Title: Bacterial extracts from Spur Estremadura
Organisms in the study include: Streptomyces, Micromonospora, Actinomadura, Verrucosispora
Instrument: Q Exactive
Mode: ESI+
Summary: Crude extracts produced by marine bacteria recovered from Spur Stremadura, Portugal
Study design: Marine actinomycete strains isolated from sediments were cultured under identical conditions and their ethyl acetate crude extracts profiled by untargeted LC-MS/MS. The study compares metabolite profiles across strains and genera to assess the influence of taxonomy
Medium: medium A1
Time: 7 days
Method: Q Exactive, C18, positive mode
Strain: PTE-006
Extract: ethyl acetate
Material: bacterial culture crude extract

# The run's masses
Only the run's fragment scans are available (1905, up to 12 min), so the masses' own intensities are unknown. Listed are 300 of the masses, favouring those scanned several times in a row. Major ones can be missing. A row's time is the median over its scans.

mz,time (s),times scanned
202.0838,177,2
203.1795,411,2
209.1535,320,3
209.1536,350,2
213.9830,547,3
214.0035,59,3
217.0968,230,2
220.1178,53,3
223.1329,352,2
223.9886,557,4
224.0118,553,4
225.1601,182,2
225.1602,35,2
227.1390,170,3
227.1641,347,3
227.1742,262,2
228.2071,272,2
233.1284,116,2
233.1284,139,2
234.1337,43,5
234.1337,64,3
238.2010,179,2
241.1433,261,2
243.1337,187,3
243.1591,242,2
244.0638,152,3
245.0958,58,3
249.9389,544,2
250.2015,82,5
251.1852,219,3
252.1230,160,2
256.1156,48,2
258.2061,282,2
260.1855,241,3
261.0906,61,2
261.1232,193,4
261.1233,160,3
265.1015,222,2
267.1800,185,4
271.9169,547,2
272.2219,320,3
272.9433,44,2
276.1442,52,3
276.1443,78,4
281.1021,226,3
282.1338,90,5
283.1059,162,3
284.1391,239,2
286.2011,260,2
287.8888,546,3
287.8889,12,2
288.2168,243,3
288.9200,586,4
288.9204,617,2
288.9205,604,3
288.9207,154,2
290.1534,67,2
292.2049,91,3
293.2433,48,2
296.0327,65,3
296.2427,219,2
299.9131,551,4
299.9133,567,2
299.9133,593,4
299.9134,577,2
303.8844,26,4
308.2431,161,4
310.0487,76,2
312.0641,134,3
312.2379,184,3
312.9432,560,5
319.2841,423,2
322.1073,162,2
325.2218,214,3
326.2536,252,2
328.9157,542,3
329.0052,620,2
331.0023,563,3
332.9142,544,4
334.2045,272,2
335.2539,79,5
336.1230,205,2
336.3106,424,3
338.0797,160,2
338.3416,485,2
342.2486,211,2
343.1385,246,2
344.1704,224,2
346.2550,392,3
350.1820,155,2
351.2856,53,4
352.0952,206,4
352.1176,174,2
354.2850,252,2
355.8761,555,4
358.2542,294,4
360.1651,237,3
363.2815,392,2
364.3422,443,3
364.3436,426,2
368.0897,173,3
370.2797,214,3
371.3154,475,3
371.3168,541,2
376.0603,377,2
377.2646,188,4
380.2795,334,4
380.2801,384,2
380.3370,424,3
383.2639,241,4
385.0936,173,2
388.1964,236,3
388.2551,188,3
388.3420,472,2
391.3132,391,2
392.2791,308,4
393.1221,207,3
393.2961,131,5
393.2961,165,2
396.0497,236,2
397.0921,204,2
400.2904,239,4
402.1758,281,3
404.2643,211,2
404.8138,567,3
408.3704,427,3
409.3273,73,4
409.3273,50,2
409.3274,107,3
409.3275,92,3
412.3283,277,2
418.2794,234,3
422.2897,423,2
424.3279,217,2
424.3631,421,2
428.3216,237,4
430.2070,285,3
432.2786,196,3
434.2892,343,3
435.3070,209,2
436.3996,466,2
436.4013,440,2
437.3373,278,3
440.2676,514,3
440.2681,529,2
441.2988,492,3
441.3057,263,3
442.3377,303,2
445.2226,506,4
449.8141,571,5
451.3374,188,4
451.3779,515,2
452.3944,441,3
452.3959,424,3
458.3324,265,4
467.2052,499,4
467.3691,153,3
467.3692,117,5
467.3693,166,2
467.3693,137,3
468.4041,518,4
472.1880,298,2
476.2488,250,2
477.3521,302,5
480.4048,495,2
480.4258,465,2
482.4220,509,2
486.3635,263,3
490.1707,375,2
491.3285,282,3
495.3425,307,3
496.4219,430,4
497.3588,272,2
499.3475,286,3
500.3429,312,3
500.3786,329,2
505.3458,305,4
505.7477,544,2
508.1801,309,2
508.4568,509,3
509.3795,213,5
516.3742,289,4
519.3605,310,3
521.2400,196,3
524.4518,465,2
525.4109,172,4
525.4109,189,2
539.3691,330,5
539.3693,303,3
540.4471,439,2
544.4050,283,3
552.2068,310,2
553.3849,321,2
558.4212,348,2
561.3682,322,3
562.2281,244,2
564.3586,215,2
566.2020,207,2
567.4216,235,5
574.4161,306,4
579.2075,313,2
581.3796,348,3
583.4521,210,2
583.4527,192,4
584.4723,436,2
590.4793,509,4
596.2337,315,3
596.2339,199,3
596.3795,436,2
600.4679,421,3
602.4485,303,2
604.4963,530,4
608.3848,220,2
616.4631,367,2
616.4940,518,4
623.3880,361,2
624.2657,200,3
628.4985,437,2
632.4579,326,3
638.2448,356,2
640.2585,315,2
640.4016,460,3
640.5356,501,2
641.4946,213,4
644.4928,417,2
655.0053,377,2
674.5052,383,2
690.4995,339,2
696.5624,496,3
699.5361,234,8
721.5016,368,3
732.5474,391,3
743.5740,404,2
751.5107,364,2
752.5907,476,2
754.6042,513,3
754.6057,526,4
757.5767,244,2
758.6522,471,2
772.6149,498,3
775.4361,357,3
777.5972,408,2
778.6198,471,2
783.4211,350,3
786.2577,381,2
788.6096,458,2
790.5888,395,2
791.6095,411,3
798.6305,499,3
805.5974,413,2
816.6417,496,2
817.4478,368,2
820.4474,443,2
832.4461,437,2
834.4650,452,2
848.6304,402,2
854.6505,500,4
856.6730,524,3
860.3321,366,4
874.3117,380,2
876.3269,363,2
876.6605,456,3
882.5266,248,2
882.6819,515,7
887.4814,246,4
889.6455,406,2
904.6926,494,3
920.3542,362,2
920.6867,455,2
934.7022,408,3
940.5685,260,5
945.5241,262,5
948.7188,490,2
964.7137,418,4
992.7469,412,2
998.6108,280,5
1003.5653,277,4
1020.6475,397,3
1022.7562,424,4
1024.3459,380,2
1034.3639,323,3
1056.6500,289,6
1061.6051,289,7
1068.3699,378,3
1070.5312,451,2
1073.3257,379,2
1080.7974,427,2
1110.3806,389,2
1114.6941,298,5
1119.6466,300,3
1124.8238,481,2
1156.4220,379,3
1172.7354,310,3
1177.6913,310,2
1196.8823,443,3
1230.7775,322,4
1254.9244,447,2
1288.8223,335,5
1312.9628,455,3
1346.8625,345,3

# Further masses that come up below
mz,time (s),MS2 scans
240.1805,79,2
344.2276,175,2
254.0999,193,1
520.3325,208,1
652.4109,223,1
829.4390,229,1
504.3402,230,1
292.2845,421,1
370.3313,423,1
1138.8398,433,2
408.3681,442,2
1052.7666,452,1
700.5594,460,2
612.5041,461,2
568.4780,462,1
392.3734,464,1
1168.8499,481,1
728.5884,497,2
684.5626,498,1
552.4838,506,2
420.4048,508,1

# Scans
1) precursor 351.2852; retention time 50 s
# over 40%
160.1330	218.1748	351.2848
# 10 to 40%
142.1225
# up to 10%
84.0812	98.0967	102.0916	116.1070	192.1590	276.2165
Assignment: Tentatively CC(O)COC(C)CN(CCN(CC(C)O)CC(C)O)CC(C)O (C17H38N2O5, [M+H]+).
Assigned peaks:
- m/z 84.0812 C5H10N+
- m/z 102.0916 C5H12NO+
- m/z 142.1225 C8H16NO+
- m/z 160.1330 C8H18NO2+ (C9H21NO3 lost)
- m/z 218.1748 C11H24NO3+ (C6H15NO2 lost)
- m/z 351.2848 C17H39N2O5+ (precursor)
Candidates for C17H38N2O5 [M+H]+, with the chance of each:
- CC(O)COC(C)CN(CCN(CC(C)O)CC(C)O)CC(C)O, p=62%
- something else, p=38%

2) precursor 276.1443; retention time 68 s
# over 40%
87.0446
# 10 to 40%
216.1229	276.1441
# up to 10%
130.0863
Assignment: Likely 2-[bis(2-acetyloxyethyl)amino]ethyl acetate, CC(=O)OCCN(CCOC(C)=O)CCOC(C)=O (C12H21NO6, [M+H]+).
Assigned peaks:
- m/z 87.0446 C4H7O2+ (C8H15NO4 lost)
- m/z 216.1229 C10H18NO4+ (C2H4O2 lost)
- m/z 276.1441 C12H22NO6+ (precursor)
Candidates for C12H21NO6 [M+H]+, with the chance of each:
- 2-[bis(2-acetyloxyethyl)amino]ethyl acetate, CC(=O)OCCN(CCOC(C)=O)CCOC(C)=O, p=76%
- something else, p=24%

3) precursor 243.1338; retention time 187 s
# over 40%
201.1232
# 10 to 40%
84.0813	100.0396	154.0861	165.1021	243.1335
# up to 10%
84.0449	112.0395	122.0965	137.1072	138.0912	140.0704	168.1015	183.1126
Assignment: [M+H]+, C11H18N2O4, CC(=O)N(O)CCCCCN1C(=O)CCC1=O, UNII-73HDP58ZFK [level 2] Could also be CC(=O)N(O)CCCCCn1c(O)ccc1O. Class: Organic acids and derivatives / Carboxylic acids and derivatives.
Assigned peaks:
- m/z 84.0813 C5H10N+ (C6H9NO4 lost)
- m/z 100.0396 C4H6NO2+ (C7H13NO2 lost)
- m/z 112.0395 C5H6NO2+ (C6H13NO2 lost)
- m/z 122.0965 C8H12N+ (C3H7NO4 lost)
- m/z 137.1072 C8H13N2+ (C3H6O4 lost)
- m/z 138.0912 C8H12NO+ (C3H7NO3 lost)
- m/z 140.0704 C7H10NO2+ (C4H9NO2 lost)
- m/z 154.0861 C8H12NO2+ (C3H7NO2 lost)
- m/z 165.1021 C9H13N2O+ (C2H6O3 lost)
- m/z 168.1015 C9H14NO2+ (C2H5NO2 lost)
- m/z 183.1126 C9H15N2O2+ (C2H4O2 lost)
- m/z 201.1232 C9H17N2O3+ (C2H2O lost)
- m/z 243.1335 C11H19N2O4+ (precursor)

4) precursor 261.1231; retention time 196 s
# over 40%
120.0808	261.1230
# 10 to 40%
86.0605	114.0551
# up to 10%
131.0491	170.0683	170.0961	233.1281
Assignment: Level 3: C14H16N2O3 | [M+H]+ | cyclo(Phe-4-Hyp) or isomer | O=C1NC(Cc2ccccc2)C(=O)N2CC(O)CC12 Alternative with the same formula: cyclo(-L-Phe-D-6-Hyp) (O=C1C(Cc2ccccc2)NC(=O)C2(O)CCCN12). (Organic acids and derivatives / Carboxylic acids and derivatives).
Assigned peaks:
- m/z 114.0551 C5H8NO2+ (C9H9NO lost)
- m/z 120.0808 C8H10N+ (C6H7NO3 lost)
- m/z 131.0491 C9H7O+ (C5H10N2O2 lost)
- m/z 233.1281 C13H17N2O2+ (CO lost)
- m/z 261.1230 C14H17N2O3+ (precursor)

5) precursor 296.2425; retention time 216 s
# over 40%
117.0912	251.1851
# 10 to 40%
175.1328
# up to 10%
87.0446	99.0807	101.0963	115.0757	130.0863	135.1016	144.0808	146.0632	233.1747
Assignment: Tentatively CCOCC(C)OCC(C)OCC(C)OCC(C)O (C14H30O5, [M+NH4]+). Class: Organooxygen compounds.
Assigned peaks:
- m/z 99.0807 C6H11O+
- m/z 115.0757 C6H11O2+
- m/z 117.0912 C6H13O2+
- m/z 251.1851 C12H27O5+ (C2H7N lost)
Candidates for C14H30O5 [M+NH4]+, with the chance of each:
- CCOCC(C)OCC(C)OCC(C)OCC(C)O, p=62%
- 2-[2-[2-(2-ethoxypropoxy)propoxy]propoxy]propan-1-ol, CCOC(C)COC(C)COC(C)COC(C)CO, p=6%
- something else, p=32%

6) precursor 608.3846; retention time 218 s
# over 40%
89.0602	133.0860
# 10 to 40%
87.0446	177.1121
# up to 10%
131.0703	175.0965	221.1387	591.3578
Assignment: Formula C26H54O14, ion [M+NH4]+. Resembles HO-PEG13-OH (OCCOCCOCCOCCOCCOCCOCCOCCOCCOCCOCCOCCOCCO) but not peak for peak; possibly an isomer.
Assigned peaks:
- m/z 87.0446 C4H7O2+
- m/z 89.0602 C4H9O2+
- m/z 133.0860 C6H13O3+
- m/z 177.1121 C8H17O4+
- m/z 221.1387 C10H21O5+

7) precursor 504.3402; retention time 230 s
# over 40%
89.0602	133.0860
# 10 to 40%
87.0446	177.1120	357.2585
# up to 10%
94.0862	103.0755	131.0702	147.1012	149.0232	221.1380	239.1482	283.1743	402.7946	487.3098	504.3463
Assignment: Tentatively CCOCCOCCOCCOCCOCCOCCOCCOCCOCCOCCO (C22H46O11, [M+NH4]+).
Assigned peaks:
- m/z 87.0446 C4H7O2+
- m/z 89.0602 C4H9O2+
- m/z 131.0702 C6H11O3+
- m/z 133.0860 C6H13O3+
- m/z 177.1120 C8H17O4+
Candidates for C22H46O11 [M+NH4]+, with the chance of each:
- CCOCCOCCOCCOCCOCCOCCOCCOCCOCCOCCO, p=62%
- OCCOCCOCCOCCOCCCCOCCOCCOCCOCCOCCO, p=3%
- something else, p=35%

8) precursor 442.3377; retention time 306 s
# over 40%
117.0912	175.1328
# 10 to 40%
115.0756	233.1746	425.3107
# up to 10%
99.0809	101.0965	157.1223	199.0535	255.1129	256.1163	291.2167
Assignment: Likely PPG (7), CC(O)COC(C)COC(C)COC(C)COC(C)COC(C)COC(C)CO (C21H44O8, [M+NH4]+). Class: Organooxygen compounds.
Assigned peaks:
- m/z 99.0809 C6H11O+
- m/z 101.0965 C6H13O+
- m/z 115.0756 C6H11O2+
- m/z 117.0912 C6H13O2+
- m/z 175.1328 C9H19O3+
- m/z 233.1746 C12H25O4+
- m/z 425.3107 C21H45O8+ (NH3 lost)
Candidates for C21H44O8 [M+NH4]+, with the chance of each:
- PPG (7), CC(O)COC(C)COC(C)COC(C)COC(C)COC(C)COC(C)CO, p=76%
- CC(O)COCC(C)OCC(C)OCC(C)OCC(C)OCC(C)OCC(C)O, p=4%
- something else, p=20%

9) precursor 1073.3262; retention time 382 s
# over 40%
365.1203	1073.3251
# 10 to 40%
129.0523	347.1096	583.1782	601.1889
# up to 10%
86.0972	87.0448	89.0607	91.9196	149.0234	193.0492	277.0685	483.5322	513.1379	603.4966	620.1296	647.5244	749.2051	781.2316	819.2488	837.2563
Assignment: Likely Cochphthester G, O=C(OCCOCCO)c1ccccc1C(=O)OCCOCCOC(=O)c1ccccc1C(=O)OCCOCCOC(=O)c1ccccc1C(=O)OCCOCCOC(=O)c1ccccc1C(=O)OCCOCCO (C52H58O23, [M+Na]+).
Assigned peaks:
- m/z 89.0607 C4H9O2+
- m/z 129.0523 C4H10NaO3+
- m/z 149.0234 C8H5O3+
- m/z 193.0492 C10H9O4+
- m/z 277.0685 C12H14NaO6+
- m/z 347.1096 C16H20NaO7+
- m/z 365.1203 C16H22NaO8+
- m/z 749.2051 C36H38NaO16+
- m/z 1073.3251 C52H58NaO23+ (precursor)
Candidates for C52H58O23 [M+Na]+, with the chance of each:
- Cochphthester G, O=C(OCCOCCO)c1ccccc1C(=O)OCCOCCOC(=O)c1ccccc1C(=O)OCCOCCOC(=O)c1ccccc1C(=O)OCCOCCOC(=O)c1ccccc1C(=O)OCCOCCO, p=74%
- something else, p=26%

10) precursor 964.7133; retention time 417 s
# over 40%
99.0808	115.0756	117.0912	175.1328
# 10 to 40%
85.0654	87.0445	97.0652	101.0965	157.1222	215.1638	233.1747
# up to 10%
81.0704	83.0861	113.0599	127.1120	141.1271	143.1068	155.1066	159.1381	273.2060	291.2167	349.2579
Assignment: Likely CC(O)COC(C)COC(C)COC(C)COC(C)COC(C)COC(C)COC(C)COC(C)COC(C)COC(C)COC(C)COC(C)COC(C)COC(C)COC(C)CO (C48H98O17, [M+NH4]+). Class: Organooxygen compounds.
Assigned peaks:
- m/z 81.0704 C6H9+
- m/z 83.0861 C6H11+
- m/z 85.0654 C5H9O+
- m/z 87.0445 C4H7O2+
- m/z 97.0652 C6H9O+
- m/z 99.0808 C6H11O+
- m/z 101.0965 C6H13O+
- m/z 115.0756 C6H11O2+
- m/z 117.0912 C6H13O2+
- m/z 127.1120 C8H15O+
- m/z 143.1068 C8H15O2+
- m/z 155.1066 C9H15O2+
- m/z 157.1222 C9H17O2+
- m/z 159.1381 C9H19O2+
- m/z 175.1328 C9H19O3+
- m/z 215.1638 C12H23O3+
- m/z 233.1747 C12H25O4+
- m/z 291.2167 C15H31O5+
Candidates for C48H98O17 [M+NH4]+, with the chance of each:
- CC(O)COC(C)COC(C)COC(C)COC(C)COC(C)COC(C)COC(C)COC(C)COC(C)COC(C)COC(C)COC(C)COC(C)COC(C)COC(C)CO, p=71%
- OCCCOCCCOCCCOCCCOCCCOCCCOCCCOCCCOCCCOCCCOCCCOCCCOCCCOCCCOCCCOCCCO, p=9%
- something else, p=20%

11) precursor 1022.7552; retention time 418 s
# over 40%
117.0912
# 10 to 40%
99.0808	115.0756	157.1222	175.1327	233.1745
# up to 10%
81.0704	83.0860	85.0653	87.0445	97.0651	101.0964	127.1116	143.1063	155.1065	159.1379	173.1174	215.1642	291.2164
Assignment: Tentatively CC(O)COC(C)COC(C)COC(C)COC(C)COC(C)COC(C)COC(C)COC(C)COC(C)COC(C)COC(C)COC(C)COC(C)COC(C)COC(C)COC(C)CO (C51H104O18, [M+NH4]+).
Assigned peaks:
- m/z 81.0704 C6H9+
- m/z 85.0653 C5H9O+
- m/z 87.0445 C4H7O2+
- m/z 97.0651 C6H9O+
- m/z 99.0808 C6H11O+
- m/z 101.0964 C6H13O+
- m/z 115.0756 C6H11O2+
- m/z 117.0912 C6H13O2+
- m/z 157.1222 C9H17O2+
- m/z 159.1379 C9H19O2+
- m/z 175.1327 C9H19O3+
- m/z 215.1642 C12H23O3+
- m/z 233.1745 C12H25O4+
Candidates for C51H104O18 [M+NH4]+, with the chance of each:
- CC(O)COC(C)COC(C)COC(C)COC(C)COC(C)COC(C)COC(C)COC(C)COC(C)COC(C)COC(C)COC(C)COC(C)COC(C)COC(C)COC(C)CO, p=60%
- something else, p=40%

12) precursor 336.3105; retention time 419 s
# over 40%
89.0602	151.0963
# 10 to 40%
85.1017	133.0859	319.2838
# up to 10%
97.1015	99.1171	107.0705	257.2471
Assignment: [M+NH4]+ of C18H38O4; a weak lead is Triethylene Glycol Monododecyl Ether, CCCCCCCCCCCCOCCOCCOCCO or something close to it. Class: Organooxygen compounds.
Assigned peaks:
- m/z 85.1017 C6H13+
- m/z 107.0705 C4H11O3+
- m/z 151.0963 C6H15O4+ (C12H27N lost)
- m/z 319.2838 C18H39O4+ (NH3 lost)

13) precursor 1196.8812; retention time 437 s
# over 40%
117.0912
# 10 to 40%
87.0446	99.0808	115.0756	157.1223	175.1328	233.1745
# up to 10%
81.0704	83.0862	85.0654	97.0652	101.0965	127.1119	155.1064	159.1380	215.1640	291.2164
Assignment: Tentatively CC(O)COC(C)COC(C)COC(C)COC(C)COC(C)COC(C)COC(C)COC(C)COC(C)COC(C)COC(C)COC(C)COC(C)COC(C)COC(C)COC(C)COC(C)COC(C)COC(C)CO (C60H122O21, [M+NH4]+).
Assigned peaks:
- m/z 81.0704 C6H9+
- m/z 87.0446 C4H7O2+
- m/z 97.0652 C6H9O+
- m/z 99.0808 C6H11O+
- m/z 101.0965 C6H13O+
- m/z 115.0756 C6H11O2+
- m/z 117.0912 C6H13O2+
- m/z 157.1223 C9H17O2+
- m/z 159.1380 C9H19O2+
- m/z 175.1328 C9H19O3+
- m/z 215.1640 C12H23O3+
- m/z 233.1745 C12H25O4+
Candidates for C60H122O21 [M+NH4]+, with the chance of each:
- CC(O)COC(C)COC(C)COC(C)COC(C)COC(C)COC(C)COC(C)COC(C)COC(C)COC(C)COC(C)COC(C)COC(C)COC(C)COC(C)COC(C)COC(C)COC(C)COC(C)CO, p=66%
- something else, p=34%

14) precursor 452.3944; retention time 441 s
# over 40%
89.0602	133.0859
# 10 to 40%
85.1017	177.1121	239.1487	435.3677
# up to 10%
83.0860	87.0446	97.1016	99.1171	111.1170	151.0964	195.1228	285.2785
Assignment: [M+NH4]+ of C24H50O6; a weak lead is CCCCCCCCCCCCCCOCCOCCOCCOCCOCCO or something close to it. Class: Organooxygen compounds.
Assigned peaks:
- m/z 85.1017 C6H13+
- m/z 97.1016 C7H13+
- m/z 151.0964 C6H15O4+
- m/z 239.1487 C10H23O6+
- m/z 435.3677 C24H51O6+ (NH3 lost)

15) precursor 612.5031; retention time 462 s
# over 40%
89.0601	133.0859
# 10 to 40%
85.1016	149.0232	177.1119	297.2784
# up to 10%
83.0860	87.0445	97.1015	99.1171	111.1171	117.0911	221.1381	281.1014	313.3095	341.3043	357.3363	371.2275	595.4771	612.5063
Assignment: [M+NH4]+ of C32H66O9; a weak lead is CCCCCCCCCCCCCCCCOCCOCCOCCOCCOCCOCCOCCOCCO or something close to it. Class: Organooxygen compounds.
Assigned peaks:
- m/z 83.0860 C6H11+
- m/z 85.1016 C6H13+
- m/z 87.0445 C4H7O2+
- m/z 97.1015 C7H13+
- m/z 111.1171 C8H15+
- m/z 117.0911 C6H13O2+
- m/z 149.0232 C8H5O3+
- m/z 297.2784 C19H37O2+
- m/z 313.3095 C20H41O2+
- m/z 371.2275 C16H35O9+
- m/z 595.4771 C32H67O9+ (NH3 lost)
- m/z 612.5063 C32H70NO9+ (precursor)

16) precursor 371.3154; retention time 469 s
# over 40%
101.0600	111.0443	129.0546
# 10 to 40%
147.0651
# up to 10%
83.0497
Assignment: [M+H]+, C22H42O4, CCCCC(CC)COC(=O)CCCCC(=O)OCC(CC)CCCC, Di(2-ethylhexyl) adipate [level 2]. Compound class: Fatty Acyls.
Assigned peaks:
- m/z 83.0497 C5H7O+
- m/z 101.0600 C5H9O2+
- m/z 111.0443 C6H7O2+
- m/z 129.0546 C6H9O3+
- m/z 147.0651 C6H11O4+

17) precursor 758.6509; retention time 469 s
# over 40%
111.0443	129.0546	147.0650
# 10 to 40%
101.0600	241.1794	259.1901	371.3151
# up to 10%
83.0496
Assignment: Elutes with scan 16, and the two masses fit one molecule, C22H42O4, as [M+H]+ there and [2M+NH4]+ here. Likely Di(2-ethylhexyl) adipate, CCCCC(CC)COC(=O)CCCCC(=O)OCC(CC)CCCC (C22H42O4, [2M+NH4]+). Class: Fatty Acyls. This ion alone may not settle the call.
Assigned peaks:
- m/z 101.0600 C5H9O2+
- m/z 111.0443 C6H7O2+
- m/z 129.0546 C6H9O3+
- m/z 147.0650 C6H11O4+
- m/z 241.1794 C14H25O3+
- m/z 259.1901 C14H27O4+
- m/z 371.3151 C22H43O4+

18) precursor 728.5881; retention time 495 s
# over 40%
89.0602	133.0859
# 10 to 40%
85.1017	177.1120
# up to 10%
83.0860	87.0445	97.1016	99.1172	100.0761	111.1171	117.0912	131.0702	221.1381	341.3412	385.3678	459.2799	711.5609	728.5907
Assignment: [M+NH4]+ of C38H78O11; a weak lead is CCCCCCCCCCCCCCCCCCOCCOCCOCCOCCOCCOCCOCCOCCOCCOCCO or something close to it. Class: Organooxygen compounds.
Assigned peaks:
- m/z 83.0860 C6H11+
- m/z 85.1017 C6H13+
- m/z 87.0445 C4H7O2+
- m/z 97.1016 C7H13+
- m/z 111.1171 C8H15+
- m/z 117.0912 C6H13O2+
- m/z 341.3412 C22H45O2+
- m/z 711.5609 C38H79O11+ (NH3 lost)
- m/z 728.5907 C38H82NO11+ (precursor)

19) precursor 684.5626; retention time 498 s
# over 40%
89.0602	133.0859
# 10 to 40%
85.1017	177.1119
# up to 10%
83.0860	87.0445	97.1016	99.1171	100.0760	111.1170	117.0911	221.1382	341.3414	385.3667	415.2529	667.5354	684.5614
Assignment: [M+NH4]+ of C36H74O10; a weak lead is CCCCCCCCCCCCCCCCCCOCCOCCOCCOCCOCCOCCOCCOCCOCCO or something close to it.
Assigned peaks:
- m/z 83.0860 C6H11+
- m/z 85.1017 C6H13+
- m/z 87.0445 C4H7O2+
- m/z 97.1016 C7H13+
- m/z 111.1170 C8H15+
- m/z 117.0911 C6H13O2+
- m/z 341.3414 C22H45O2+
- m/z 667.5354 C36H75O10+ (NH3 lost)
- m/z 684.5614 C36H78NO10+ (precursor)

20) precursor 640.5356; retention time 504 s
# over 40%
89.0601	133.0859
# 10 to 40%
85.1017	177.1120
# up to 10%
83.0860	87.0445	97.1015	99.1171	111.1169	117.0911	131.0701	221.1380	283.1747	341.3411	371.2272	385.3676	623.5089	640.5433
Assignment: [M+NH4]+ of C34H70O9; a weak lead is CCCCCCCCCCCCCCCCCCOCCOCCOCCOCCOCCOCCOCCOCCO or something close to it.
Assigned peaks:
- m/z 83.0860 C6H11+
- m/z 85.1017 C6H13+
- m/z 87.0445 C4H7O2+
- m/z 97.1015 C7H13+
- m/z 111.1169 C8H15+
- m/z 117.0911 C6H13O2+
- m/z 341.3411 C22H45O2+
- m/z 371.2272 C16H35O9+
- m/z 623.5089 C34H71O9+ (NH3 lost)
- m/z 640.5433 C34H74NO9+ (precursor)

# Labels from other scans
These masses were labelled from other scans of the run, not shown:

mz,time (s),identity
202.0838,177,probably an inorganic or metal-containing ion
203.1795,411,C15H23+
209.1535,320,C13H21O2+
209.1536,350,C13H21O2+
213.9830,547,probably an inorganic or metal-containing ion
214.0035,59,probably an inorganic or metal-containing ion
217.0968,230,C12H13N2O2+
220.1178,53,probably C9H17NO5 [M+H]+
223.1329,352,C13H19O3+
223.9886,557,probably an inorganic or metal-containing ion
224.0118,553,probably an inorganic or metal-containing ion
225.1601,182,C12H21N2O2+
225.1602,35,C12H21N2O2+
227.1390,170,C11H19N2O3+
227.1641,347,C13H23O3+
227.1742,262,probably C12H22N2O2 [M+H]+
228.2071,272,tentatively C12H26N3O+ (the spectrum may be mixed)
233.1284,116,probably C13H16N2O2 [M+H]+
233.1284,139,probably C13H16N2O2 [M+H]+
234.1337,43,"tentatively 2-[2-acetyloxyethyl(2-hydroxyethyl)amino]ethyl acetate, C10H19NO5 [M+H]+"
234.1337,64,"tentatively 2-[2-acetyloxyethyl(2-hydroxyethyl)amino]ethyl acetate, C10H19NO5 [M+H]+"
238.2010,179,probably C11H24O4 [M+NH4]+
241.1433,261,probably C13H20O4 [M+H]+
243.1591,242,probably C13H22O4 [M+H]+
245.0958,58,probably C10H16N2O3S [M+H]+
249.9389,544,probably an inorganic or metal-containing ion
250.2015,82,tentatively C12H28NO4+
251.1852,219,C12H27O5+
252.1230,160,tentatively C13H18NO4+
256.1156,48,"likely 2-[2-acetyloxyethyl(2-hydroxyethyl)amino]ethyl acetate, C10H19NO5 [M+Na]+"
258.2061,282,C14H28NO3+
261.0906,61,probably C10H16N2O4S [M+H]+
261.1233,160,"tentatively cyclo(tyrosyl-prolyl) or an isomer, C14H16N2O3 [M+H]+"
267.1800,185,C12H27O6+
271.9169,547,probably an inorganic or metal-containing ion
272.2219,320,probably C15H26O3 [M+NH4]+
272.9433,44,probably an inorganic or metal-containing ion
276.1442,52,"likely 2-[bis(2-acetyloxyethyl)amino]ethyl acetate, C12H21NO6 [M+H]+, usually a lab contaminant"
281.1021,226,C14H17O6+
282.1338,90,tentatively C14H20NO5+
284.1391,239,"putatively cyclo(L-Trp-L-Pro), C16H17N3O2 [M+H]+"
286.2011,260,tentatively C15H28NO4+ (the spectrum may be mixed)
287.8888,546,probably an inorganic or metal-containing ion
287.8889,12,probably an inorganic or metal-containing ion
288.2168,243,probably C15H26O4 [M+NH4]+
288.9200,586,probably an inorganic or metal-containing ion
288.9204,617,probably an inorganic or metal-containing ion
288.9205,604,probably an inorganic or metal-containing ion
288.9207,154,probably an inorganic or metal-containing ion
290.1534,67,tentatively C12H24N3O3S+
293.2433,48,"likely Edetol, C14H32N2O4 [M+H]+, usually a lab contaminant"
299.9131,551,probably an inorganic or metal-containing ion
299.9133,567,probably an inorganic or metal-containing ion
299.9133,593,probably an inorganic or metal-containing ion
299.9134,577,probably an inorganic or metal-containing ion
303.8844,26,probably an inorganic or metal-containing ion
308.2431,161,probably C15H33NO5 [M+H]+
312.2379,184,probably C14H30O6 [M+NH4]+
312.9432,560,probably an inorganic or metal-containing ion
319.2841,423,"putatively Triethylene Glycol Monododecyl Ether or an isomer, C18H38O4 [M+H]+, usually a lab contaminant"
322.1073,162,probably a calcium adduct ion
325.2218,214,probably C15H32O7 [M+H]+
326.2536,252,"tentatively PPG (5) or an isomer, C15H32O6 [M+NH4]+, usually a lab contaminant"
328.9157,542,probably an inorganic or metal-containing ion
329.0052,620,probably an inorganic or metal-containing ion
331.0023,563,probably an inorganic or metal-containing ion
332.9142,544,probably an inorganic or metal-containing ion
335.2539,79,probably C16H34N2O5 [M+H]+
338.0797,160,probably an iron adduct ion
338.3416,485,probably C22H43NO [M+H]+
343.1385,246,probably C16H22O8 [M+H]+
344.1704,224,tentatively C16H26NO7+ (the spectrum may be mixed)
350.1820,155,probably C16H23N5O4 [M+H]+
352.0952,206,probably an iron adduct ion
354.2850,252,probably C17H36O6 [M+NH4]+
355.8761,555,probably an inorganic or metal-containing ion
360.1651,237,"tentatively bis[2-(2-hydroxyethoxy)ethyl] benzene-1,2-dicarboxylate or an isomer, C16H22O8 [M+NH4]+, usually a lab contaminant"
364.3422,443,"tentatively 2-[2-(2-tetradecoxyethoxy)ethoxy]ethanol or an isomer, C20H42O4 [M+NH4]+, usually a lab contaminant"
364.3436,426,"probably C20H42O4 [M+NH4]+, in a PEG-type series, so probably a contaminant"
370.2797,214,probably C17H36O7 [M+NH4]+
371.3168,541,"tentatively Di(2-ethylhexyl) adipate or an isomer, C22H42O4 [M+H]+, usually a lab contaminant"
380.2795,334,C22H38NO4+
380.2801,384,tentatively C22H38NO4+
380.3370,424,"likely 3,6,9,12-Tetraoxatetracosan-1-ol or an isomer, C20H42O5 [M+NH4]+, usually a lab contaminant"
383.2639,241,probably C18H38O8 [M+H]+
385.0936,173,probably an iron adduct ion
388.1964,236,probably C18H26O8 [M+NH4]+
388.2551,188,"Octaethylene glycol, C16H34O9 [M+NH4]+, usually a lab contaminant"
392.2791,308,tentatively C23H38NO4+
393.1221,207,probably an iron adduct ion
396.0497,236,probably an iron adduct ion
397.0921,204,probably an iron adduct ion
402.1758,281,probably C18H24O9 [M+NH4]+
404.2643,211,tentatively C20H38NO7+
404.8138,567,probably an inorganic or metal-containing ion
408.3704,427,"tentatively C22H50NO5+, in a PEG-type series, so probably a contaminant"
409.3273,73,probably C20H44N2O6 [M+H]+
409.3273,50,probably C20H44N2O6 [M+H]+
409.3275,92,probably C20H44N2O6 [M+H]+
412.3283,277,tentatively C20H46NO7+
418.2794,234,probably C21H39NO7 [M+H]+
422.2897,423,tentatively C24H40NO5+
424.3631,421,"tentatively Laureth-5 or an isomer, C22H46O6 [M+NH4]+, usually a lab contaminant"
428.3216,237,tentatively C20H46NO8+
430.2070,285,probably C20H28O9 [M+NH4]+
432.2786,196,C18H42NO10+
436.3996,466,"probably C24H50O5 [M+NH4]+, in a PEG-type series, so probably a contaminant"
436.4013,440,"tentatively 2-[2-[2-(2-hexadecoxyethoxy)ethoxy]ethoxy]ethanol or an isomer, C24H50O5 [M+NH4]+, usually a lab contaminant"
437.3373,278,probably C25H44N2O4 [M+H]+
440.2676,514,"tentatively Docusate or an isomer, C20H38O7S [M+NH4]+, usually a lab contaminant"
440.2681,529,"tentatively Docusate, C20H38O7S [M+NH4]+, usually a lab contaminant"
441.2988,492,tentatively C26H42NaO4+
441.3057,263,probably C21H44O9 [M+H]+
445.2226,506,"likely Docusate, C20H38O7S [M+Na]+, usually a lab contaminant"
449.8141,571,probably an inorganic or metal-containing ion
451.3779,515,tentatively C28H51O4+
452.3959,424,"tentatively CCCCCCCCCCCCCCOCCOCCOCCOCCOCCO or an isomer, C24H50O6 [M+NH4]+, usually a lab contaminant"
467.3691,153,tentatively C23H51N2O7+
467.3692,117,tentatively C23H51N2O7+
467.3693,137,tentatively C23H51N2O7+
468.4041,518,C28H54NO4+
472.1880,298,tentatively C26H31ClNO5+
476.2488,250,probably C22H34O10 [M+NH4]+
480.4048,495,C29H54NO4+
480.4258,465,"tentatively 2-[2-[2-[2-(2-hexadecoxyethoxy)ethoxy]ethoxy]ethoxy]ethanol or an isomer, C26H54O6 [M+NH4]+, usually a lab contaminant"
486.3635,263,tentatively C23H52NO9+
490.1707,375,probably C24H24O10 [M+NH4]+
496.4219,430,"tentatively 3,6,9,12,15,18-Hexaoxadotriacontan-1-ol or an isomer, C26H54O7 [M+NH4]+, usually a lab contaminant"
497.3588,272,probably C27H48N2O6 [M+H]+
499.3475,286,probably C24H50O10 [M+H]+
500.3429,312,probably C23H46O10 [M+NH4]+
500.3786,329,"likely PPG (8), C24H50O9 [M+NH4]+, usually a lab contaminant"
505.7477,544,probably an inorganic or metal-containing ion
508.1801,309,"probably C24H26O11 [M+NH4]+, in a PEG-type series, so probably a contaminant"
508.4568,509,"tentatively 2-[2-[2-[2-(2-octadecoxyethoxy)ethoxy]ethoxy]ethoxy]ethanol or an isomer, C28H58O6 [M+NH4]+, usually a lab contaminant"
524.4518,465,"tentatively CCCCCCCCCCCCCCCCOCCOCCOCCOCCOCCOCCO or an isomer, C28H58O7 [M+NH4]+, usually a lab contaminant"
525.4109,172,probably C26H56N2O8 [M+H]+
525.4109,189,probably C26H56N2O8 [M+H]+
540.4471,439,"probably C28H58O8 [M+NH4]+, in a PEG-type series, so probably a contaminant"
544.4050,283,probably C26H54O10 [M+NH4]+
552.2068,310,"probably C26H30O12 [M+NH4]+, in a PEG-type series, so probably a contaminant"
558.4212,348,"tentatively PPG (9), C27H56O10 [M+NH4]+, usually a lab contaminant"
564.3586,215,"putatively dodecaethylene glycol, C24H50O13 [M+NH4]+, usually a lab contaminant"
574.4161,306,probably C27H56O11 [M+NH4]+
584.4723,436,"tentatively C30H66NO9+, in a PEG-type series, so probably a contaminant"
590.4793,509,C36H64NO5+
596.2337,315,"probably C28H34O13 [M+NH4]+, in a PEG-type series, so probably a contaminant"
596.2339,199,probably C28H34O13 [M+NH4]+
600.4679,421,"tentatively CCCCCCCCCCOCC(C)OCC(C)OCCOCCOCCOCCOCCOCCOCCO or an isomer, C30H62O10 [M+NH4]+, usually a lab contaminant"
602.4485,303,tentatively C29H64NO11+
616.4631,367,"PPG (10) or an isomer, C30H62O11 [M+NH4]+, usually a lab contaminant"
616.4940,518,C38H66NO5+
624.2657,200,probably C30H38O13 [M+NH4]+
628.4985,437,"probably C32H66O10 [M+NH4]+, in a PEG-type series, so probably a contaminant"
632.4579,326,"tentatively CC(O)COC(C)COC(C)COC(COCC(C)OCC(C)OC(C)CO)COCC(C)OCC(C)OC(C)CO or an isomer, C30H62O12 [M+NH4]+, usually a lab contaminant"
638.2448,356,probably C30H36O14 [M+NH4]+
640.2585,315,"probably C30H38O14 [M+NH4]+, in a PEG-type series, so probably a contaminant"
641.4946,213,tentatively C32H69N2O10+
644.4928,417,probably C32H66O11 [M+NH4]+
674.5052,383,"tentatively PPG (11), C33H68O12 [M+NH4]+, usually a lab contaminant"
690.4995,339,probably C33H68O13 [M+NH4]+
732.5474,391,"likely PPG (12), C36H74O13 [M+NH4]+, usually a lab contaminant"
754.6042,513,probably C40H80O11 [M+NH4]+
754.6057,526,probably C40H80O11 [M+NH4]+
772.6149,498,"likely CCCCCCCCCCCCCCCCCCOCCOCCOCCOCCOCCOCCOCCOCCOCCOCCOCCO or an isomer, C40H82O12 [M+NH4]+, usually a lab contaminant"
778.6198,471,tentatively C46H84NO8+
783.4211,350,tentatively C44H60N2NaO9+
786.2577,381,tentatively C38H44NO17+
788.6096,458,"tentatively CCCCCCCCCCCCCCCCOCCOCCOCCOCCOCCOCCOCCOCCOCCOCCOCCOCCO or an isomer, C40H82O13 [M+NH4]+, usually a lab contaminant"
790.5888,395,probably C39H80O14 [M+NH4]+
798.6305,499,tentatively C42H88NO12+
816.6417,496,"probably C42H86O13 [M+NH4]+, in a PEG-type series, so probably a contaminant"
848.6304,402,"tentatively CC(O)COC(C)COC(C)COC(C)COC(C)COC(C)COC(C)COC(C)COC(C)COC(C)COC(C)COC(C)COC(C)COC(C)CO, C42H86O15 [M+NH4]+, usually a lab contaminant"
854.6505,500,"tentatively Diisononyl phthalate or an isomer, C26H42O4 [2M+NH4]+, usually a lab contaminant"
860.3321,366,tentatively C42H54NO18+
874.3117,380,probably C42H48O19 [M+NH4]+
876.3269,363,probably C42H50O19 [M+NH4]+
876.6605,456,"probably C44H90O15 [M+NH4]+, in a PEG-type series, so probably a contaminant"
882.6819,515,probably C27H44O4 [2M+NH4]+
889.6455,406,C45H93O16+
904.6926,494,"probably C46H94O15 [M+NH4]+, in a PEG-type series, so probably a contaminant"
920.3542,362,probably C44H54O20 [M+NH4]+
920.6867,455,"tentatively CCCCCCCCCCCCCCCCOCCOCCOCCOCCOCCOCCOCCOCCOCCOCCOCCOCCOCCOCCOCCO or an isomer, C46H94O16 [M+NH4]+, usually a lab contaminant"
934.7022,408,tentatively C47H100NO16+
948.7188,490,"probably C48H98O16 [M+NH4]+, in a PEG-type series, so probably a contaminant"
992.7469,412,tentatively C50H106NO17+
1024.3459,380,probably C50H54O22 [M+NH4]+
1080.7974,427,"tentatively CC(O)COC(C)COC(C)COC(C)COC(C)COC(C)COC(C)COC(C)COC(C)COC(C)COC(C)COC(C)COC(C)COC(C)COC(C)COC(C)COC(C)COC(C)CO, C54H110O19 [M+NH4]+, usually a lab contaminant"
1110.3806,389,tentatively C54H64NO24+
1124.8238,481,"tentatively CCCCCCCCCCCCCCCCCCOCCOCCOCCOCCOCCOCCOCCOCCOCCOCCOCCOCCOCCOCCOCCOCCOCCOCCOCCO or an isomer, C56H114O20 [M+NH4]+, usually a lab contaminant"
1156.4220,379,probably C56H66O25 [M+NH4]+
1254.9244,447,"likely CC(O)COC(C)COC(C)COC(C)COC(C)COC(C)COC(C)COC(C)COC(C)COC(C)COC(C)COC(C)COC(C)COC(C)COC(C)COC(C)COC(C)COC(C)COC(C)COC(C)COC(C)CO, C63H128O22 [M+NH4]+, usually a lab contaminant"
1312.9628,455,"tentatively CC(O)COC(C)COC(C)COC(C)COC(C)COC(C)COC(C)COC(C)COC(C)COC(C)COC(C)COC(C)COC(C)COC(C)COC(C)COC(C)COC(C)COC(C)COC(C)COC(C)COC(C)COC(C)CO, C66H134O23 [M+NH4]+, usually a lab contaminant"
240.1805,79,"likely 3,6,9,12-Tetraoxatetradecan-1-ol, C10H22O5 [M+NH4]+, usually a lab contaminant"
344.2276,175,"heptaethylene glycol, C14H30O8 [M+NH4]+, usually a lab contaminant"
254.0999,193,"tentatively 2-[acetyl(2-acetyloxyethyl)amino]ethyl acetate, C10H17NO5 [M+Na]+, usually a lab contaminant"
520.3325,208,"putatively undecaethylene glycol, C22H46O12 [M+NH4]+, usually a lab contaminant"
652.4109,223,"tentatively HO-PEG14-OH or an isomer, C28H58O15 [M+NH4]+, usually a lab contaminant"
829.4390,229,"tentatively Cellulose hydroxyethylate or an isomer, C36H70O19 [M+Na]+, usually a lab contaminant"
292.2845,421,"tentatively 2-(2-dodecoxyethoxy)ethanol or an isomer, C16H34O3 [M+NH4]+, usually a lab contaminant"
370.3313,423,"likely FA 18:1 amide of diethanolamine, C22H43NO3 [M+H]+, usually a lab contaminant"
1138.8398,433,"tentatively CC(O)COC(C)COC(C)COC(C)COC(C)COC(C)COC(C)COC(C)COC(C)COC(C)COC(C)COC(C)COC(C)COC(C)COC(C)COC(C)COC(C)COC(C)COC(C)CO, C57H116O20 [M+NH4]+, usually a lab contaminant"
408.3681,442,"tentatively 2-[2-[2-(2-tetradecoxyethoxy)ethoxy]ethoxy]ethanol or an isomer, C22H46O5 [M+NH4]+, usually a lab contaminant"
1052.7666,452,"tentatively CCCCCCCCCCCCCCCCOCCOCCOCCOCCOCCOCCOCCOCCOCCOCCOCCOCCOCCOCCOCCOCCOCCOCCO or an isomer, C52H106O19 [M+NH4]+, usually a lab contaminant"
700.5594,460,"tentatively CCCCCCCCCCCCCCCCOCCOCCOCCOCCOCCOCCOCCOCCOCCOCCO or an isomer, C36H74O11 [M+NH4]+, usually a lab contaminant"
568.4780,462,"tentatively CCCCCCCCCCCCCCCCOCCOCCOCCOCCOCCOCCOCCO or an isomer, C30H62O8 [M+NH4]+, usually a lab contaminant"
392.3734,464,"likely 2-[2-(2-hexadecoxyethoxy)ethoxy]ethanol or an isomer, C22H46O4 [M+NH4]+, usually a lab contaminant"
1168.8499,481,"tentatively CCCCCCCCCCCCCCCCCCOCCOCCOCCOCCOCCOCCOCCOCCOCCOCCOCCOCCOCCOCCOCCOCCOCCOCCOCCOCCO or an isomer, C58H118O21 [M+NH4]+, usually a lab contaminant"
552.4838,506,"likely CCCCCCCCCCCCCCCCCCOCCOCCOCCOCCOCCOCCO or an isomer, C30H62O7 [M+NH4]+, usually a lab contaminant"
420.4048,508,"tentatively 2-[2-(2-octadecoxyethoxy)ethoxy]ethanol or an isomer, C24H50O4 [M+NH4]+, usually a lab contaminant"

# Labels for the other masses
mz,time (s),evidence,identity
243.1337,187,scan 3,"putatively UNII-73HDP58ZFK or an isomer, C11H18N2O4 [M+H]+"
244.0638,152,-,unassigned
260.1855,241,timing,probably [M+NH4]+ of the molecule that gives 243.1591 (C13H22O4)
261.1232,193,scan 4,"tentatively cyclo(Phe-4-Hyp) or an isomer, C14H16N2O3 [M+H]+"
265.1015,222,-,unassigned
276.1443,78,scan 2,"likely 2-[bis(2-acetyloxyethyl)amino]ethyl acetate, C12H21NO6 [M+H]+, usually a lab contaminant"
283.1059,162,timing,probably [M+Na]+ of the molecule that gives 261.1233 (tentatively cyclo(tyrosyl-prolyl) or an isomer)
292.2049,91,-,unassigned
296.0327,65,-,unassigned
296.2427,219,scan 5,"tentatively CCOCC(C)OCC(C)OCC(C)OCC(C)O, C14H30O5 [M+NH4]+, usually a lab contaminant"
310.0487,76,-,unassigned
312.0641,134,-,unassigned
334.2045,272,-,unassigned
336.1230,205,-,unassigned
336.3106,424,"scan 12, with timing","probably [M+NH4]+ of the molecule that gives 319.2841 (putatively Triethylene Glycol Monododecyl Ether or an isomer), usually a lab contaminant"
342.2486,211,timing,probably [M+NH4]+ of the molecule that gives 325.2218 (C15H32O7)
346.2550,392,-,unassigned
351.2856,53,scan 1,"tentatively CC(O)COC(C)CN(CCN(CC(C)O)CC(C)O)CC(C)O, C17H38N2O5 [M+H]+, usually a lab contaminant"
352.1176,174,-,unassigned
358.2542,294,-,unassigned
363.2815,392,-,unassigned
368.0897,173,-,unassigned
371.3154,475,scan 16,"putatively Di(2-ethylhexyl) adipate, C22H42O4 [M+H]+, usually a lab contaminant"
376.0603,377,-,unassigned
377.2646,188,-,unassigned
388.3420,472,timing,"probably [M+NH4]+ of the molecule that gives 371.3154 (putatively Di(2-ethylhexyl) adipate), usually a lab contaminant"
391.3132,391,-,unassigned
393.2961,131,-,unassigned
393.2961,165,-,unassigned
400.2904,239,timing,probably [M+NH4]+ of the molecule that gives 383.2639 (C18H38O8)
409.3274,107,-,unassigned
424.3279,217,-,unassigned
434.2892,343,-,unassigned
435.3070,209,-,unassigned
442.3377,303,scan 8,"likely PPG (7), C21H44O8 [M+NH4]+, usually a lab contaminant"
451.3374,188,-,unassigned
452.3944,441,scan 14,"tentatively CCCCCCCCCCCCCCOCCOCCOCCOCCOCCO or an isomer, C24H50O6 [M+NH4]+, usually a lab contaminant"
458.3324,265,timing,probably [M+NH4]+ of the molecule that gives 441.3057 (C21H44O9)
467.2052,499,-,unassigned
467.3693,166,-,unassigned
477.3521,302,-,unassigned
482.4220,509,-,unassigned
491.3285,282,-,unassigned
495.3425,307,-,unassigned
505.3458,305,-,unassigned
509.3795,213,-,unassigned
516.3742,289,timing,probably [M+NH4]+ of the molecule that gives 499.3475 (C24H50O10)
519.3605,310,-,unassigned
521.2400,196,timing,probably [2M+H]+ of the molecule that gives 261.1232 (tentatively cyclo(Phe-4-Hyp) or an isomer)
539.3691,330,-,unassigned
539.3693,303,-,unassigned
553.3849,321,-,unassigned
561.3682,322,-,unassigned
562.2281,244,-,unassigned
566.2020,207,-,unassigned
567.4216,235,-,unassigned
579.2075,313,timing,"probably [M+H]+ of the molecule that gives 596.2337 (C28H34O13), in a PEG-type series, so probably a contaminant"
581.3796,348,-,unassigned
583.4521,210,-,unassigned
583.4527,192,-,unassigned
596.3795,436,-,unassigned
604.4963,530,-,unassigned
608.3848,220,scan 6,"tentatively HO-PEG13-OH or an isomer, C26H54O14 [M+NH4]+, usually a lab contaminant"
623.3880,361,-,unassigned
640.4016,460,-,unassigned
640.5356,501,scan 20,"tentatively CCCCCCCCCCCCCCCCCCOCCOCCOCCOCCOCCOCCOCCOCCO or an isomer, C34H70O9 [M+NH4]+, usually a lab contaminant"
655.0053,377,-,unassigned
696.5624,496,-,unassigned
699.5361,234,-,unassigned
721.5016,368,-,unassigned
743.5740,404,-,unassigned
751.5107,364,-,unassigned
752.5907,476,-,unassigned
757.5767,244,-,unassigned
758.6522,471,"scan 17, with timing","probably [2M+NH4]+ of the molecule that gives 371.3154 (putatively Di(2-ethylhexyl) adipate), usually a lab contaminant"
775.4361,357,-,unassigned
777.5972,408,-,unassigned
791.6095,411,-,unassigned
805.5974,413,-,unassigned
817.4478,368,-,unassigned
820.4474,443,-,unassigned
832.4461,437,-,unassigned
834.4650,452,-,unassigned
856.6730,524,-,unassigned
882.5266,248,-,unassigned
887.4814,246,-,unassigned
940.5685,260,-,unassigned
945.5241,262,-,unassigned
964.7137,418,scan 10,"likely CC(O)COC(C)COC(C)COC(C)COC(C)COC(C)COC(C)COC(C)COC(C)COC(C)COC(C)COC(C)COC(C)COC(C)COC(C)COC(C)CO, C48H98O17 [M+NH4]+, usually a lab contaminant"
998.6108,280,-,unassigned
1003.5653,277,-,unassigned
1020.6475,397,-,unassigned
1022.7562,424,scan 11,"tentatively CC(O)COC(C)COC(C)COC(C)COC(C)COC(C)COC(C)COC(C)COC(C)COC(C)COC(C)COC(C)COC(C)COC(C)COC(C)COC(C)COC(C)CO, C51H104O18 [M+NH4]+, usually a lab contaminant"
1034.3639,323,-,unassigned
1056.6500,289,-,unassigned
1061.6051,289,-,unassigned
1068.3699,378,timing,probably [M+NH4]+ of the molecule that gives 1073.3257 (likely Cochphthester G)
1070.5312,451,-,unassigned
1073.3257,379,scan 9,"likely Cochphthester G, C52H58O23 [M+Na]+"
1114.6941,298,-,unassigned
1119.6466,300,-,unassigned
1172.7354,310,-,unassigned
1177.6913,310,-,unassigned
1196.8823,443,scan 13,"tentatively CC(O)COC(C)COC(C)COC(C)COC(C)COC(C)COC(C)COC(C)COC(C)COC(C)COC(C)COC(C)COC(C)COC(C)COC(C)COC(C)COC(C)COC(C)COC(C)COC(C)CO, C60H122O21 [M+NH4]+, usually a lab contaminant"
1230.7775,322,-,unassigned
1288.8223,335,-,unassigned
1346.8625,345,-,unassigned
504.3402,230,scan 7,"tentatively CCOCCOCCOCCOCCOCCOCCOCCOCCOCCOCCO, C22H46O11 [M+NH4]+, usually a lab contaminant"
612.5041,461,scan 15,"tentatively CCCCCCCCCCCCCCCCOCCOCCOCCOCCOCCOCCOCCOCCO or an isomer, C32H66O9 [M+NH4]+, usually a lab contaminant"
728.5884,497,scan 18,"tentatively CCCCCCCCCCCCCCCCCCOCCOCCOCCOCCOCCOCCOCCOCCOCCOCCO or an isomer, C38H78O11 [M+NH4]+, usually a lab contaminant"
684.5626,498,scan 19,"tentatively CCCCCCCCCCCCCCCCCCOCCOCCOCCOCCOCCOCCOCCOCCOCCO or an isomer, C36H74O10 [M+NH4]+, usually a lab contaminant"

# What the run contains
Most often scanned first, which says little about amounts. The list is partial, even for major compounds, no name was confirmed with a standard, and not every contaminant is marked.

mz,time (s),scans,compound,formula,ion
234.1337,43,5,tentatively 2-[2-acetyloxyethyl(2-hydroxyethyl)amino]ethyl acetate,C10H19NO5,[M+H]+
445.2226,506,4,"likely Docusate, usually a lab contaminant",C20H38O7S,[M+Na]+
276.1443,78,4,"likely 2-[bis(2-acetyloxyethyl)amino]ethyl acetate, usually a lab contaminant",C12H21NO6,[M+H]+
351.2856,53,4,"tentatively CC(O)COC(C)CN(CCN(CC(C)O)CC(C)O)CC(C)O, usually a lab contaminant",C17H38N2O5,[M+H]+
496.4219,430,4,"tentatively 3,6,9,12,15,18-Hexaoxadotriacontan-1-ol or an isomer, usually a lab contaminant",C26H54O7,[M+NH4]+
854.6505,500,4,"tentatively Diisononyl phthalate or an isomer, usually a lab contaminant",C26H42O4,[2M+NH4]+
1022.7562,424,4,"tentatively CC(O)COC(C)COC(C)COC(C)COC(C)COC(C)COC(C)COC(C)COC(C)COC(C)COC(C)COC(C)COC(C)COC(C)COC(C)COC(C)COC(C)CO, usually a lab contaminant",C51H104O18,[M+NH4]+
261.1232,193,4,tentatively cyclo(Phe-4-Hyp) or an isomer,C14H16N2O3,[M+H]+
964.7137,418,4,"likely CC(O)COC(C)COC(C)COC(C)COC(C)COC(C)COC(C)COC(C)COC(C)COC(C)COC(C)COC(C)COC(C)COC(C)COC(C)COC(C)CO, usually a lab contaminant",C48H98O17,[M+NH4]+
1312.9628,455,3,"tentatively CC(O)COC(C)COC(C)COC(C)COC(C)COC(C)COC(C)COC(C)COC(C)COC(C)COC(C)COC(C)COC(C)COC(C)COC(C)COC(C)COC(C)COC(C)COC(C)COC(C)COC(C)COC(C)CO, usually a lab contaminant",C66H134O23,[M+NH4]+
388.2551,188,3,"Octaethylene glycol, usually a lab contaminant",C16H34O9,[M+NH4]+
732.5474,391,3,"likely PPG (12), usually a lab contaminant",C36H74O13,[M+NH4]+
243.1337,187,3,putatively UNII-73HDP58ZFK or an isomer,C11H18N2O4,[M+H]+
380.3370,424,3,"likely 3,6,9,12-Tetraoxatetracosan-1-ol or an isomer, usually a lab contaminant",C20H42O5,[M+NH4]+
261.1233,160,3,tentatively cyclo(tyrosyl-prolyl) or an isomer,C14H16N2O3,[M+H]+
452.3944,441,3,"tentatively CCCCCCCCCCCCCCOCCOCCOCCOCCOCCO or an isomer, usually a lab contaminant",C24H50O6,[M+NH4]+
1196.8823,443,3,"tentatively CC(O)COC(C)COC(C)COC(C)COC(C)COC(C)COC(C)COC(C)COC(C)COC(C)COC(C)COC(C)COC(C)COC(C)COC(C)COC(C)COC(C)COC(C)COC(C)COC(C)CO, usually a lab contaminant",C60H122O21,[M+NH4]+
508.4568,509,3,"tentatively 2-[2-[2-[2-(2-octadecoxyethoxy)ethoxy]ethoxy]ethoxy]ethanol or an isomer, usually a lab contaminant",C28H58O6,[M+NH4]+
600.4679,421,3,"tentatively CCCCCCCCCCOCC(C)OCC(C)OCCOCCOCCOCCOCCOCCOCCO or an isomer, usually a lab contaminant",C30H62O10,[M+NH4]+
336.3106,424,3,"putatively Triethylene Glycol Monododecyl Ether or an isomer, usually a lab contaminant",C18H38O4,probably [M+NH4]+
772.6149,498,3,"likely CCCCCCCCCCCCCCCCCCOCCOCCOCCOCCOCCOCCOCCOCCOCCOCCOCCO or an isomer, usually a lab contaminant",C40H82O12,[M+NH4]+
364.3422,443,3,"tentatively 2-[2-(2-tetradecoxyethoxy)ethoxy]ethanol or an isomer, usually a lab contaminant",C20H42O4,[M+NH4]+
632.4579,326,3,"tentatively CC(O)COC(C)COC(C)COC(COCC(C)OCC(C)OC(C)CO)COCC(C)OCC(C)OC(C)CO or an isomer, usually a lab contaminant",C30H62O12,[M+NH4]+
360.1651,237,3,"tentatively bis[2-(2-hydroxyethoxy)ethyl] benzene-1,2-dicarboxylate or an isomer, usually a lab contaminant",C16H22O8,[M+NH4]+
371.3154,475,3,"putatively Di(2-ethylhexyl) adipate, usually a lab contaminant",C22H42O4,[M+H]+
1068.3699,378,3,likely Cochphthester G,C52H58O23,probably [M+NH4]+
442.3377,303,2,"likely PPG (7), usually a lab contaminant",C21H44O8,[M+NH4]+
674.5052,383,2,"tentatively PPG (11), usually a lab contaminant",C33H68O12,[M+NH4]+
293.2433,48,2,"likely Edetol, usually a lab contaminant",C14H32N2O4,[M+H]+
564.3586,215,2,"putatively dodecaethylene glycol, usually a lab contaminant",C24H50O13,[M+NH4]+
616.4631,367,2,"PPG (10) or an isomer, usually a lab contaminant",C30H62O11,[M+NH4]+
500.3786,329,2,"likely PPG (8), usually a lab contaminant",C24H50O9,[M+NH4]+
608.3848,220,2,"tentatively HO-PEG13-OH or an isomer, usually a lab contaminant",C26H54O14,[M+NH4]+
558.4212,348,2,"tentatively PPG (9), usually a lab contaminant",C27H56O10,[M+NH4]+
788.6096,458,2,"tentatively CCCCCCCCCCCCCCCCOCCOCCOCCOCCOCCOCCOCCOCCOCCOCCOCCOCCO or an isomer, usually a lab contaminant",C40H82O13,[M+NH4]+
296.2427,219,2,"tentatively CCOCC(C)OCC(C)OCC(C)OCC(C)O, usually a lab contaminant",C14H30O5,[M+NH4]+
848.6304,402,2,"tentatively CC(O)COC(C)COC(C)COC(C)COC(C)COC(C)COC(C)COC(C)COC(C)COC(C)COC(C)COC(C)COC(C)COC(C)CO, usually a lab contaminant",C42H86O15,[M+NH4]+
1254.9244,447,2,"likely CC(O)COC(C)COC(C)COC(C)COC(C)COC(C)COC(C)COC(C)COC(C)COC(C)COC(C)COC(C)COC(C)COC(C)COC(C)COC(C)COC(C)COC(C)COC(C)COC(C)COC(C)CO, usually a lab contaminant",C63H128O22,[M+NH4]+
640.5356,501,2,"tentatively CCCCCCCCCCCCCCCCCCOCCOCCOCCOCCOCCOCCOCCOCCO or an isomer, usually a lab contaminant",C34H70O9,[M+NH4]+
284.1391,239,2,putatively cyclo(L-Trp-L-Pro),C16H17N3O2,[M+H]+
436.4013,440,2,"tentatively 2-[2-[2-(2-hexadecoxyethoxy)ethoxy]ethoxy]ethanol or an isomer, usually a lab contaminant",C24H50O5,[M+NH4]+
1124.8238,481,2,"tentatively CCCCCCCCCCCCCCCCCCOCCOCCOCCOCCOCCOCCOCCOCCOCCOCCOCCOCCOCCOCCOCCOCCOCCOCCOCCO or an isomer, usually a lab contaminant",C56H114O20,[M+NH4]+
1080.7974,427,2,"tentatively CC(O)COC(C)COC(C)COC(C)COC(C)COC(C)COC(C)COC(C)COC(C)COC(C)COC(C)COC(C)COC(C)COC(C)COC(C)COC(C)COC(C)COC(C)CO, usually a lab contaminant",C54H110O19,[M+NH4]+
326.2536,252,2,"tentatively PPG (5) or an isomer, usually a lab contaminant",C15H32O6,[M+NH4]+
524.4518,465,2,"tentatively CCCCCCCCCCCCCCCCOCCOCCOCCOCCOCCOCCO or an isomer, usually a lab contaminant",C28H58O7,[M+NH4]+
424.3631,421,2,"tentatively Laureth-5 or an isomer, usually a lab contaminant",C22H46O6,[M+NH4]+
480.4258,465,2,"tentatively 2-[2-[2-[2-(2-hexadecoxyethoxy)ethoxy]ethoxy]ethoxy]ethanol or an isomer, usually a lab contaminant",C26H54O6,[M+NH4]+
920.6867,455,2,"tentatively CCCCCCCCCCCCCCCCOCCOCCOCCOCCOCCOCCOCCOCCOCCOCCOCCOCCOCCOCCOCCO or an isomer, usually a lab contaminant",C46H94O16,[M+NH4]+
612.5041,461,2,"tentatively CCCCCCCCCCCCCCCCOCCOCCOCCOCCOCCOCCOCCOCCO or an isomer, usually a lab contaminant",C32H66O9,[M+NH4]+
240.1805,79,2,"likely 3,6,9,12-Tetraoxatetradecan-1-ol, usually a lab contaminant",C10H22O5,[M+NH4]+
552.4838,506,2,"likely CCCCCCCCCCCCCCCCCCOCCOCCOCCOCCOCCOCCO or an isomer, usually a lab contaminant",C30H62O7,[M+NH4]+
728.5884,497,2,"tentatively CCCCCCCCCCCCCCCCCCOCCOCCOCCOCCOCCOCCOCCOCCOCCOCCO or an isomer, usually a lab contaminant",C38H78O11,[M+NH4]+
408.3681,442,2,"tentatively 2-[2-[2-(2-tetradecoxyethoxy)ethoxy]ethoxy]ethanol or an isomer, usually a lab contaminant",C22H46O5,[M+NH4]+
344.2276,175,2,"heptaethylene glycol, usually a lab contaminant",C14H30O8,[M+NH4]+
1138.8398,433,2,"tentatively CC(O)COC(C)COC(C)COC(C)COC(C)COC(C)COC(C)COC(C)COC(C)COC(C)COC(C)COC(C)COC(C)COC(C)COC(C)COC(C)COC(C)COC(C)COC(C)CO, usually a lab contaminant",C57H116O20,[M+NH4]+
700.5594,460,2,"tentatively CCCCCCCCCCCCCCCCOCCOCCOCCOCCOCCOCCOCCOCCOCCOCCO or an isomer, usually a lab contaminant",C36H74O11,[M+NH4]+
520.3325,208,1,"putatively undecaethylene glycol, usually a lab contaminant",C22H46O12,[M+NH4]+
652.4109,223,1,"tentatively HO-PEG14-OH or an isomer, usually a lab contaminant",C28H58O15,[M+NH4]+
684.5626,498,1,"tentatively CCCCCCCCCCCCCCCCCCOCCOCCOCCOCCOCCOCCOCCOCCOCCO or an isomer, usually a lab contaminant",C36H74O10,[M+NH4]+
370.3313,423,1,"likely FA 18:1 amide of diethanolamine, usually a lab contaminant",C22H43NO3,[M+H]+
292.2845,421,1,"tentatively 2-(2-dodecoxyethoxy)ethanol or an isomer, usually a lab contaminant",C16H34O3,[M+NH4]+
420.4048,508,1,"tentatively 2-[2-(2-octadecoxyethoxy)ethoxy]ethanol or an isomer, usually a lab contaminant",C24H50O4,[M+NH4]+
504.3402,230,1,"tentatively CCOCCOCCOCCOCCOCCOCCOCCOCCOCCOCCO, usually a lab contaminant",C22H46O11,[M+NH4]+
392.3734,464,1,"likely 2-[2-(2-hexadecoxyethoxy)ethoxy]ethanol or an isomer, usually a lab contaminant",C22H46O4,[M+NH4]+
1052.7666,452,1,"tentatively CCCCCCCCCCCCCCCCOCCOCCOCCOCCOCCOCCOCCOCCOCCOCCOCCOCCOCCOCCOCCOCCOCCOCCO or an isomer, usually a lab contaminant",C52H106O19,[M+NH4]+
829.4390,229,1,"tentatively Cellulose hydroxyethylate or an isomer, usually a lab contaminant",C36H70O19,[M+Na]+
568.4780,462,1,"tentatively CCCCCCCCCCCCCCCCOCCOCCOCCOCCOCCOCCOCCO or an isomer, usually a lab contaminant",C30H62O8,[M+NH4]+
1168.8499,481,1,"tentatively CCCCCCCCCCCCCCCCCCOCCOCCOCCOCCOCCOCCOCCOCCOCCOCCOCCOCCOCCOCCOCCOCCOCCOCCOCCOCCO or an isomer, usually a lab contaminant",C58H118O21,[M+NH4]+
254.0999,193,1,"tentatively 2-[acetyl(2-acetyloxyethyl)amino]ethyl acetate, usually a lab contaminant",C10H17NO5,[M+Na]+